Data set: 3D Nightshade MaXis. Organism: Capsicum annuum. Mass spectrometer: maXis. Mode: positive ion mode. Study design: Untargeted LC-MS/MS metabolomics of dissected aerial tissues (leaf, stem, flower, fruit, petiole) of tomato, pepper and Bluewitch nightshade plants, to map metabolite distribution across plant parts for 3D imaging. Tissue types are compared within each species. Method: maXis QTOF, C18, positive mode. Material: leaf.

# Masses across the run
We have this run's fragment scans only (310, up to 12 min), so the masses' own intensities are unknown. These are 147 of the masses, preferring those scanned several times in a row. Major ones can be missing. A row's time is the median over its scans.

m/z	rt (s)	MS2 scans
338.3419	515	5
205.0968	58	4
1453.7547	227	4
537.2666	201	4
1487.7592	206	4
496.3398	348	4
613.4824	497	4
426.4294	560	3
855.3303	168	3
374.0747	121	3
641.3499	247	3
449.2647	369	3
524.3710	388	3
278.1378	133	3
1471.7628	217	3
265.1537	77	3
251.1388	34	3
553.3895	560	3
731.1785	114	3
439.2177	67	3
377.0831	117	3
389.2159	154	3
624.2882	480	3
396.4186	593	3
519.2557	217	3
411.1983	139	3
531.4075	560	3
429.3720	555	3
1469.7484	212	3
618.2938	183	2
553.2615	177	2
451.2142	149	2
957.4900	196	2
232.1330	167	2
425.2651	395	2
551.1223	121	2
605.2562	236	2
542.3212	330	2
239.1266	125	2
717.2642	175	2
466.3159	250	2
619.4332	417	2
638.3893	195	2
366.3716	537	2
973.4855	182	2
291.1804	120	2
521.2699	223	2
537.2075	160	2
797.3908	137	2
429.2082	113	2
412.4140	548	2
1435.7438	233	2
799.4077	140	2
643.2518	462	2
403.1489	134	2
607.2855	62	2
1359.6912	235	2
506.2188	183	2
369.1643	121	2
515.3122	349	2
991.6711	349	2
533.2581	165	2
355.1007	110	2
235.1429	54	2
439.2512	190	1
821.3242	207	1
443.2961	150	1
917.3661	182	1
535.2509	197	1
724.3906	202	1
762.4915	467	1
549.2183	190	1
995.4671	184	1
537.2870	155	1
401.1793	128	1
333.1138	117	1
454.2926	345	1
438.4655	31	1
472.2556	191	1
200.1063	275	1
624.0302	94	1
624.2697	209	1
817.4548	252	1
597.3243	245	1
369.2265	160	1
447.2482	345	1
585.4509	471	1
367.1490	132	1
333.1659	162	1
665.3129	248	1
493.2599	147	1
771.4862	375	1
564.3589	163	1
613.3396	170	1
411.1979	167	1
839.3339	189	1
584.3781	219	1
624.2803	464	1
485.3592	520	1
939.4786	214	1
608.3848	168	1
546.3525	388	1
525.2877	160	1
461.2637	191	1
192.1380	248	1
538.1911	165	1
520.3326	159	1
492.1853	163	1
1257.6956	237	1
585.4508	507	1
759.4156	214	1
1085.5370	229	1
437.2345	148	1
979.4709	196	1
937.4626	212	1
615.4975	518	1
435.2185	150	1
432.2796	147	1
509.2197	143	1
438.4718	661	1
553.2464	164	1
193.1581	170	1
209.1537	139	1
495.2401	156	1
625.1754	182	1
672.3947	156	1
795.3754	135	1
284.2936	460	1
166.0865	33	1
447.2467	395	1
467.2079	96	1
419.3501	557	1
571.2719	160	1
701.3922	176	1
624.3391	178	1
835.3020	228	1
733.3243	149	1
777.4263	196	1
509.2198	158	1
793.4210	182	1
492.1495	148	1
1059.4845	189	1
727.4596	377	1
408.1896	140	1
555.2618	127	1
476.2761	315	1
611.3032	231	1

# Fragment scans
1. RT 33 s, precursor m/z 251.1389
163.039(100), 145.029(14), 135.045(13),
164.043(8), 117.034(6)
Likely Caffeoyl putrescin, NCCCCNC(=O)C=Cc1ccc(O)c(O)c1 (C13H18N2O3, [M+H]+). Estimated probability 0.88. Class: Cinnamic acids and derivatives.
Peak assignments: 117.034: C8H5O+ | 135.045: C8H7O2+ (*C=Cc1ccc(O)c(O)c1) | 163.039: C9H7O3+ caffeoyl acylium
Possible structures for C13H18N2O3 [M+H]+ (probability): 0.88 Caffeoyl putrescin, NCCCCNC(=O)C=Cc1ccc(O)c(O)c1 | 0.12 not listed

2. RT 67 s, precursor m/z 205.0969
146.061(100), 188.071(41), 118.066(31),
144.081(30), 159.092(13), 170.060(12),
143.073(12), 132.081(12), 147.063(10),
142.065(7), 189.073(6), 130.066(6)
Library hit: Tryptophan; C11H12N2O2; [M+H]+; NC(Cc1c[nH]c2ccccc12)C(=O)O.
Peak assignments: 130.066: C9H8N+ indolylmethyl (quinolinium) | 132.081: C9H10N+ (*Cc1c[nH]c2ccccc12) | 142.065: C10H8N+ | 143.073: C10H9N+• | 144.081: C10H10N+ | 146.061: C9H8NO+ | 159.092: C10H11N2+ tryptophan immonium | 170.060: C11H8NO+ | 188.071: C11H10NO2+

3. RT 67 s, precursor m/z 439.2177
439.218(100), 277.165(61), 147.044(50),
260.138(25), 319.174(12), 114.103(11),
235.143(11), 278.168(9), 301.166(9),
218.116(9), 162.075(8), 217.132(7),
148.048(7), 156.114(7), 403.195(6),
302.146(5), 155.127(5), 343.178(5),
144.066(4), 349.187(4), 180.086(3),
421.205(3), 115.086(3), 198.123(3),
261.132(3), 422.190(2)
C20H31N4O7+; most likely C20H30N4O7 as [M+H]+. No structure assigned. Estimated probability 0.98. Class: Cinnamic acids and derivatives.
Peak assignments: 115.086: C5H11N2O+ | 144.066: C6H10NO3+ | 147.044: C9H7O2+ | 162.075: C6H12NO4+ | 180.086: C6H14NO5+ | 198.123: C9H16N3O2+ | 217.132: C13H17N2O+ | 218.116: C13H16NO2+ | 235.143: C13H19N2O2+ | 260.138: C14H18N3O2+ | 261.132: C12H21O6+ | 343.178: C18H23N4O3+ | 349.187: C17H25N4O4+ | 403.195: C20H27N4O5+ | 421.205: C20H29N4O6+ | 422.190: C20H28N3O7+ | 439.218: precursor
Possible structures for C20H30N4O7 [M+H]+ (probability): 0.15 N=C(NCCCCNC(=O)C=Cc1ccc(O)cc1)NC1OC(CO)C(O)C(O)C1O (in silico) | 0.85 not listed

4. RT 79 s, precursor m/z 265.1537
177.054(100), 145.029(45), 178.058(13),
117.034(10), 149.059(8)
[M+H]+, C14H20N2O3, COc1cc(C=CC(=O)NCCCCN)ccc1O, Feruloylputrescine [level 2].
Peak assignments: 117.034: C8H5O+ | 145.029: C9H5O2+ | 149.059: C9H9O2+ (*C=Cc1ccc(O)c(OC)c1) | 177.054: C10H9O3+ feruloyl acylium

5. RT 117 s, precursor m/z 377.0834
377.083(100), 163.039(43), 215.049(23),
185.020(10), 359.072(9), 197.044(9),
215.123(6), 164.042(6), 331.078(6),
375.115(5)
[M+Na]+ of Chlorogenic Acid (C16H18O9); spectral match. O=C(C=Cc1ccc(O)c(O)c1)OC1CC(O)(C(=O)O)CC(O)C1O Isomers are not excluded.
Peak assignments: 163.039: C9H7O3+ caffeoyl acylium | 185.020: C9H6NaO3+ | 197.044: C9H9O5+ | 359.072: C16H16NaO8+ | 377.083: precursor

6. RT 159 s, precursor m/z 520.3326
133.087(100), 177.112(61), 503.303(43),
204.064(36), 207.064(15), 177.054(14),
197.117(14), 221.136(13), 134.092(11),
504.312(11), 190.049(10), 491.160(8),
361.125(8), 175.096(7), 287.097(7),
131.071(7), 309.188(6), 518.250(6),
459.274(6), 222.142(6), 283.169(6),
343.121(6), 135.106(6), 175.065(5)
Likely undecaethylene glycol, OCCOCCOCCOCCOCCOCCOCCOCCOCCOCCOCCO (C22H46O12, [M+NH4]+). Estimated probability 0.74.
Peak assignments: 131.071: C6H11O3+ | 133.087: C6H13O3+ (*CCOCCOCCO) | 175.096: C8H15O4+ | 177.054: C10H9O3+ | 177.112: C8H17O4+ (*CCOCCOCCOCCO) | 190.049: C10H8NO3+ | 197.117: C11H17O3+ | 207.064: C11H11O4+ | 283.169: C19H23O2+ | 503.303: C22H47O12+
Possible structures for C22H46O12 [M+NH4]+ (probability): 0.74 undecaethylene glycol, OCCOCCOCCOCCOCCOCCOCCOCCOCCOCCOCCO | 0.26 not listed

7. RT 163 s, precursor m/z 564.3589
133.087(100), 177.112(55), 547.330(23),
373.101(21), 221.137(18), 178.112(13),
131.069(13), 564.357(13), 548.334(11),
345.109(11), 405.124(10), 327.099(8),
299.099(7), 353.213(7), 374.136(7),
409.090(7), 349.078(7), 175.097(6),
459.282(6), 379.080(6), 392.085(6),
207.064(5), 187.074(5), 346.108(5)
Likely dodecaethylene glycol, OCCOCCOCCOCCOCCOCCOCCOCCOCCOCCOCCOCCO (C24H50O13, [M+NH4]+). Estimated probability 0.77. Class: Organooxygen compounds.
Peak assignments: 131.069: C6H11O3+ | 133.087: C6H13O3+ (*CCOCCOCCO) | 175.097: C8H15O4+ | 177.112: C8H17O4+ (*CCOCCOCCOCCO) | 187.074: C12H11O2+ | 207.064: C11H11O4+ | 221.137: C10H21O5+ (*CCOCCOCCOCCOCCO) | 547.330: C24H51O13+ | 564.357: precursor
Possible structures for C24H50O13 [M+NH4]+ (probability): 0.77 dodecaethylene glycol, OCCOCCOCCOCCOCCOCCOCCOCCOCCOCCOCCOCCO | 0.23 not listed

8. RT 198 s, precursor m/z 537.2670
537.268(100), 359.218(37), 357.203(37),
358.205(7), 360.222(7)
C26H42NaO10+; most likely C26H42O10 as [M+Na]+. No structure assigned. Estimated probability 0.86.
Peak assignments: 357.203: C20H30NaO4+ | 359.218: C20H32NaO4+ | 537.268: precursor

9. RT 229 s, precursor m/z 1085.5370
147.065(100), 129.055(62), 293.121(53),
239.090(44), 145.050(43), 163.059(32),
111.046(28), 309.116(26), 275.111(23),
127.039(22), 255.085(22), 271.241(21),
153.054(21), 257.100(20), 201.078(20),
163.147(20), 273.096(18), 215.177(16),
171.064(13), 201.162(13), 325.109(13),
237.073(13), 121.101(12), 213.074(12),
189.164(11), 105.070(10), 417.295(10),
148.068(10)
Tentative: Capsianoside ii (C50H84O25, [M+H]+), C=CC(C)(CCC=C(C)CCC=C(C)CCC=C(C)COC1OC(C)C(O)C(OC2OC(COC3OC(C)C(O)C(O)C3O)C(O)C(O)C2O)C1O)OC1OC(CO)C(O)C(O)C1OC1OC(CO)C(O)C(O)C1O, or a close isomer.
Peak assignments: 121.101: C9H13+ | 127.039: C6H7O3+ | 129.055: C6H9O3+ | 145.050: C6H9O4+ | 147.065: C6H11O4+ | 153.054: C8H9O3+ | 163.059: C6H11O5+ | 163.147: C12H19+ | 171.064: C8H11O4+ | 189.164: C14H21+ | 239.090: C12H15O5+ | 255.085: C12H15O6+ | 257.100: C12H17O6+ | 271.241: C20H31+ | 273.096: C12H17O7+ | 275.111: C12H19O7+ | 293.121: C12H21O8+ | 309.116: C12H21O9+

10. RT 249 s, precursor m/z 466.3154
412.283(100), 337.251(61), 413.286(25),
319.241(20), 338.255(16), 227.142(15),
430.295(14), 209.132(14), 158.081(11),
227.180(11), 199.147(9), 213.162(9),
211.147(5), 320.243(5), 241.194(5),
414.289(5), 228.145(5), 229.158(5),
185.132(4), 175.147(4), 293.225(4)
[M+H]+, C26H43NO6, C1C2C(C(O)CC3CC(O)CCC32C)C2CCC(C(C)CCC(=O)NCC(=O)O)C2(C)C1O, glycocholic acid [level 2]. (Lipids and lipid-like molecules > Steroids and steroid derivatives).
Peak assignments: 158.081: C7H12NO3+ (*C(C)CCC(=O)NCC(=O)O) | 175.147: C13H19+ | 185.132: C14H17+ | 199.147: C15H19+ | 209.132: C16H17+ | 211.147: C16H19+ | 213.162: C16H21+ | 227.142: C16H19O+ | 227.180: C17H23+ | 229.158: C16H21O+ | 241.194: C18H25+ | 319.241: C24H31+ | 337.251: C24H33O+ | 412.283: C26H38NO3+ | 430.295: C26H40NO4+

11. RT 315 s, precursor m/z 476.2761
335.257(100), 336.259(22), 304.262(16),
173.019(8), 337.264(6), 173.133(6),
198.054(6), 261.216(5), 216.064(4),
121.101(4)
LPE 18:3, C23H42NO7P, [M+H]+; lysophosphatidylethanolamine by its class-specific fragments.
Peak assignments: 121.101: C9H13+ | 173.133: C13H17+ | 198.054: C12H8NO2+ | 304.262: C20H34NO+ | 335.257: C21H35O3+

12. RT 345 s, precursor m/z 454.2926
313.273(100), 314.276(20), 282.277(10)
Fragments are those of a lysophosphatidylethanolamine. Mass fits LPE 16:0, C21H44NO7P, as [M+H]+.
Peak assignments: 282.277: C18H36NO+ | 313.273: C19H37O3+

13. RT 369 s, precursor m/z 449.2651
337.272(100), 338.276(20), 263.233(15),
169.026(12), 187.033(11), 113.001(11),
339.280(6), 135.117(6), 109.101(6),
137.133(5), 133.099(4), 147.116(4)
Tentatively CCCCCC=CCC=CCCCCCCCC(=O)OCC(O)COP(=O)(O)OC or a related isomer (C22H41O7P, [M+H]+). Estimated probability 0.60. Class: Glycerophospholipids.
Peak assignments: 109.101: C8H13+ | 135.117: C10H15+ | 137.133: C10H17+ | 147.116: C11H15+ | 169.026: C4H10O5P+ | 337.272: C21H37O3+

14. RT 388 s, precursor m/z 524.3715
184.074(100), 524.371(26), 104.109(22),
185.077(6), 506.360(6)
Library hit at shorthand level: LPC 18:0 | C26H54NO7P | [M+H]+. Belongs to lysophosphatidylcholine.
Peak assignments: 184.074: C5H15NO4P+ | 506.360: C26H53NO6P+ | 524.371: precursor

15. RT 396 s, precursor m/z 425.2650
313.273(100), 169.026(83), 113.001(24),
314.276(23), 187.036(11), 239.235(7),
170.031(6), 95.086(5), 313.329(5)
Tentatively CCCCCCCCCCCCCCCC(=O)OCC(O)COP(=O)(O)OC or a related isomer (C20H41O7P, [M+H]+). Estimated probability 0.62. Class: Glycerophospholipids.
Peak assignments: 95.086: C7H11+ | 113.001: CH6O4P+ | 169.026: C4H10O5P+ | 187.036: C4H12O6P+ | 313.273: C19H37O3+

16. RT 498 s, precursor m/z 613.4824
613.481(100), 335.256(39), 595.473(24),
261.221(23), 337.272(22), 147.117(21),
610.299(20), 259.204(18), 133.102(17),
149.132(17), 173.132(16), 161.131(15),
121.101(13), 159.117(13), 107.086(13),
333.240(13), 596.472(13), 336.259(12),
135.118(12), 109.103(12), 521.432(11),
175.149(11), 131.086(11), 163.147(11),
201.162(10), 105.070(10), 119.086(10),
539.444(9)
C39H65O5+; most likely C39H64O5 as [M+H]+. No structure assigned. Estimated probability 0.93. Class: Glycerolipids.
Peak assignments: 105.070: C8H9+ | 107.086: C8H11+ | 119.086: C9H11+ | 121.101: C9H13+ | 133.102: C10H13+ | 147.117: C11H15+ | 149.132: C11H17+ | 159.117: C12H15+ | 163.147: C12H19+ | 173.132: C13H17+ | 175.149: C13H19+ | 201.162: C15H21+ | 259.204: C18H27O+ | 261.221: C18H29O+ | 333.240: C21H33O3+ | 335.256: C21H35O3+ | 337.272: C21H37O3+ | 521.432: C36H57O2+ | 539.444: C36H59O3+ | 595.473: C39H63O4+ | 613.481: precursor

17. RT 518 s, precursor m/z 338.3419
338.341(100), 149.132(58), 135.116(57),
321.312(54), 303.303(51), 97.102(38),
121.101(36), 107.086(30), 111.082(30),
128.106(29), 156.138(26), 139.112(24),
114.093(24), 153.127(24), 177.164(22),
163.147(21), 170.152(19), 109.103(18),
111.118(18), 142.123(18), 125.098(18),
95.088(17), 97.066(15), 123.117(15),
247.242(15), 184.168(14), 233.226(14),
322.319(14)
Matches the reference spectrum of FA 22:1 amide: C22H43NO, ion [M+H]+.
Peak assignments: 97.102: C7H13+ | 107.086: C8H11+ | 111.118: C8H15+ | 121.101: C9H13+ | 123.117: C9H15+ | 128.106: C7H14NO+ | 135.116: C10H15+ | 139.112: C9H15O+ | 142.123: C8H16NO+ | 149.132: C11H17+ | 153.127: C10H17O+ | 156.138: C9H18NO+ | 163.147: C12H19+ | 170.152: C10H20NO+ | 177.164: C13H21+ | 303.303: C22H39+ | 321.312: C22H41O+ | 338.341: precursor

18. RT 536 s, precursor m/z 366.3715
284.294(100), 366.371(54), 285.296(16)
Likely N-cyclohexyloctadecanamide, CCCCCCCCCCCCCCCCCC(=O)NC1CCCCC1 or a close isomer (C24H47NO, [M+H]+). Estimated probability 0.78.
Peak assignments: 284.294: C18H38NO+ | 366.371: precursor

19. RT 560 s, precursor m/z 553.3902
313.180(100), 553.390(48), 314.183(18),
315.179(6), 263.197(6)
C30H58NaO5S+; most likely C30H58O5S as [M+Na]+. No structure assigned. Estimated probability 0.71.
Peak assignments: 263.197: C15H28NaO2+ | 313.180: C15H30NaO3S+ | 553.390: precursor
Possible structures for C30H58O5S [M+Na]+ (probability): 0.37 Didodecyl 3,3'-sulphinylbispropionate, CCCCCCCCCCCCOC(=O)CC[S+]([O-])CCC(=O)OCCCCCCCCCCCC | 0.63 not listed

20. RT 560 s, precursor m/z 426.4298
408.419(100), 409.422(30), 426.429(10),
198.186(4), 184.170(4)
C27H56NO2+; most likely C27H55NO2 as [M+H]+. No structure assigned. Estimated probability 0.98. Class: Fatty Acyls.
Peak assignments: 184.170: C11H22NO+ | 198.186: C12H24NO+ | 408.419: C27H54NO+ | 426.429: precursor
Possible structures for C27H55NO2 [M+H]+ (probability): 0.06 CCCCCNC(=O)CCCCCCCCCCCCCCCCCCCCCO (in silico) | 0.05 CCCCCCCCCCCCCCCCCCCC(O)CC(=O)NCCCCC (in silico) | 0.03 CCCCCCCCCC(O)CCCCCCCCCCCC(=O)NCCCCC (in silico) | 0.86 not listed

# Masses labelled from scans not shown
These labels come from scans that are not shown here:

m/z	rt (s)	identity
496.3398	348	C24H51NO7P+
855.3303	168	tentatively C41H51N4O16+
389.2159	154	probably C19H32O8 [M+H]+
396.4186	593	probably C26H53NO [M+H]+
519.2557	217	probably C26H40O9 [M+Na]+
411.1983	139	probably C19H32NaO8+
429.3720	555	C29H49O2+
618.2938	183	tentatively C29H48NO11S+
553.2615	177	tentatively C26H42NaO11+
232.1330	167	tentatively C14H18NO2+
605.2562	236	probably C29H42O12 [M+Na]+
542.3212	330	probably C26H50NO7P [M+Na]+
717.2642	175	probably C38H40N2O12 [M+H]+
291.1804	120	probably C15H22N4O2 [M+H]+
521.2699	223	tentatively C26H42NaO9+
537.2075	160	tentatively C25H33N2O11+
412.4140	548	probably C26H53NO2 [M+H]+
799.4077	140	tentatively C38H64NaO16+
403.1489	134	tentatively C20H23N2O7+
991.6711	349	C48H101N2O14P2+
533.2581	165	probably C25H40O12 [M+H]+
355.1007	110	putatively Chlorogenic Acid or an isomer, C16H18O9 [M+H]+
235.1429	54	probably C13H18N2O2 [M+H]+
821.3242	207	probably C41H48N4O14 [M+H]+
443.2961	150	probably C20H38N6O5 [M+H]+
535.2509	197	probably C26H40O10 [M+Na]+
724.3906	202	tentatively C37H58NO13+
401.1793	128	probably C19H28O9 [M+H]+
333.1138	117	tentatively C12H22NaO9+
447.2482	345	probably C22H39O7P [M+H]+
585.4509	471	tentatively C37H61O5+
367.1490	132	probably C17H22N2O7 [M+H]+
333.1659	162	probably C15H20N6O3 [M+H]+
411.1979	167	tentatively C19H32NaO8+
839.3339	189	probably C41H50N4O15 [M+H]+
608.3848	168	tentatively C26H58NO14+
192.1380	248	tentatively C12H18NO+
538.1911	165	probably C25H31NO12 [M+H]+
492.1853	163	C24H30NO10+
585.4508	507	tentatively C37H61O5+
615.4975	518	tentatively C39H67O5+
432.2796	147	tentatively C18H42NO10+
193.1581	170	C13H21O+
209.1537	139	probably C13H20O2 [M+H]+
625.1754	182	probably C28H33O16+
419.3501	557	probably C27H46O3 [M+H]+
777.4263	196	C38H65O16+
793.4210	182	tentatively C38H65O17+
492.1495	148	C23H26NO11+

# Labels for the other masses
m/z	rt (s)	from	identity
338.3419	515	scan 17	putatively FA 22:1 amide, C22H43NO [M+H]+, usually a lab contaminant
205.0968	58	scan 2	putatively Tryptophan, C11H12N2O2 [M+H]+
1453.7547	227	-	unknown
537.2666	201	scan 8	probably C26H42O10 [M+Na]+
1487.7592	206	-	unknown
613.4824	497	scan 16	probably C39H64O5 [M+H]+
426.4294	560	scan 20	probably C27H55NO2 [M+H]+
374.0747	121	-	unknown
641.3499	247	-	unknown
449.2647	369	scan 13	tentatively CCCCCC=CCC=CCCCCCCCC(=O)OCC(O)COP(=O)(O)OC or an isomer, C22H41O7P [M+H]+
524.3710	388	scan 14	putatively LPC 18:0, C26H54NO7P [M+H]+
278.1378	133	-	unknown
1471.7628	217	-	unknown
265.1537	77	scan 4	putatively Feruloylputrescine, C14H20N2O3 [M+H]+
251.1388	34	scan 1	likely Caffeoyl putrescin, C13H18N2O3 [M+H]+
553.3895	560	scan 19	probably C30H58O5S [M+Na]+
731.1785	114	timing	probably [2M+Na]+ of the molecule that gives 377.0831 (putatively Chlorogenic Acid)
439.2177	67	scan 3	probably C20H30N4O7 [M+H]+
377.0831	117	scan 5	putatively Chlorogenic Acid, C16H18O9 [M+Na]+
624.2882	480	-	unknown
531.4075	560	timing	probably [M+H]+ of the molecule that gives 553.3895 (C30H58O5S)
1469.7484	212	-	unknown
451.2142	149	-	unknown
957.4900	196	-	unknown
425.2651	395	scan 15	tentatively CCCCCCCCCCCCCCCC(=O)OCC(O)COP(=O)(O)OC or an isomer, C20H41O7P [M+H]+
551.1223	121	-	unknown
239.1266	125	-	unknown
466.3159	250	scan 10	putatively glycocholic acid, C26H43NO6 [M+H]+
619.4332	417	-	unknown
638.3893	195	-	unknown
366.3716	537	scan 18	likely N-cyclohexyloctadecanamide or an isomer, C24H47NO [M+H]+, usually a lab contaminant
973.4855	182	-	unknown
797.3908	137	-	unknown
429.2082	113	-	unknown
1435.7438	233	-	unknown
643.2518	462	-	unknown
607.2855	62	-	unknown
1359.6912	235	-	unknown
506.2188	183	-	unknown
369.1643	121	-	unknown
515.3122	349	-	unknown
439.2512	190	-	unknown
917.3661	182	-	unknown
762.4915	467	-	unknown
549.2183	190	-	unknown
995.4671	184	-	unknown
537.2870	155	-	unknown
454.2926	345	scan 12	LPE 16:0, C21H44NO7P [M+H]+
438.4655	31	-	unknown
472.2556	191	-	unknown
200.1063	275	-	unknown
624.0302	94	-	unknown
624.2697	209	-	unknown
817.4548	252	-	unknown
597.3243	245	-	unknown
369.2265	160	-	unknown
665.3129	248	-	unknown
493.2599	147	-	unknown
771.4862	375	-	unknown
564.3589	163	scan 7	likely dodecaethylene glycol, C24H50O13 [M+NH4]+, usually a lab contaminant
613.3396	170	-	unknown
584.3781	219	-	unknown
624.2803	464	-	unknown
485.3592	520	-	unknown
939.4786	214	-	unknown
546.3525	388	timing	probably [M+Na]+ of the molecule that gives 524.3710 (putatively LPC 18:0)
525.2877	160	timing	probably [M+Na]+ of the molecule that gives 520.3326 (likely undecaethylene glycol), usually a lab contaminant
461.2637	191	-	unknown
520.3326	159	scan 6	likely undecaethylene glycol, C22H46O12 [M+NH4]+, usually a lab contaminant
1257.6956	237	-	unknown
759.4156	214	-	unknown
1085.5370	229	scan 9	tentatively Capsianoside ii or an isomer, C50H84O25 [M+H]+
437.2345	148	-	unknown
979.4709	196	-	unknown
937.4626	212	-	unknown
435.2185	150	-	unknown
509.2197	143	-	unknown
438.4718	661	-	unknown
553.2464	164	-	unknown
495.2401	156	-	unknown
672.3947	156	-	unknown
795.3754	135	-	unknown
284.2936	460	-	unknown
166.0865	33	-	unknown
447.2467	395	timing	probably [M+Na]+ of the molecule that gives 425.2651 (tentatively CCCCCCCCCCCCCCCC(=O)OCC(O)COP(=O)(O)OC or an isomer)
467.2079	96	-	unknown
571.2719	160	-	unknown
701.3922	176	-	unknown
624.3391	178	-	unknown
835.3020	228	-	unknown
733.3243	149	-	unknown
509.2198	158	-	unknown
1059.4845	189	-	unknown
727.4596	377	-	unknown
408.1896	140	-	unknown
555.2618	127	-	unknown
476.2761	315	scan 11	LPE 18:3, C23H42NO7P [M+H]+
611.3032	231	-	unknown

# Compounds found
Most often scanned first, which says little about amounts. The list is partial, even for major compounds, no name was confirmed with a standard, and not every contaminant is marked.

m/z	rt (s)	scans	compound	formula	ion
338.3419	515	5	putatively FA 22:1 amide, usually a lab contaminant	C22H43NO	[M+H]+
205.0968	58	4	putatively Tryptophan	C11H12N2O2	[M+H]+
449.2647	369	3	tentatively CCCCCC=CCC=CCCCCCCCC(=O)OCC(O)COP(=O)(O)OC or an isomer	C22H41O7P	[M+H]+
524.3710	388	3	putatively LPC 18:0	C26H54NO7P	[M+H]+
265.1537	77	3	putatively Feruloylputrescine	C14H20N2O3	[M+H]+
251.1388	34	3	likely Caffeoyl putrescin	C13H18N2O3	[M+H]+
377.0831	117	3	putatively Chlorogenic Acid	C16H18O9	[M+Na]+
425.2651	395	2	tentatively CCCCCCCCCCCCCCCC(=O)OCC(O)COP(=O)(O)OC or an isomer	C20H41O7P	[M+H]+
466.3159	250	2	putatively glycocholic acid	C26H43NO6	[M+H]+
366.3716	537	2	likely N-cyclohexyloctadecanamide or an isomer, usually a lab contaminant	C24H47NO	[M+H]+
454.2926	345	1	LPE 16:0	C21H44NO7P	[M+H]+
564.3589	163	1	likely dodecaethylene glycol, usually a lab contaminant	C24H50O13	[M+NH4]+
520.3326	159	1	likely undecaethylene glycol, usually a lab contaminant	C22H46O12	[M+NH4]+
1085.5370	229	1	tentatively Capsianoside ii or an isomer	C50H84O25	[M+H]+
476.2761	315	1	LPE 18:3	C23H42NO7P	[M+H]+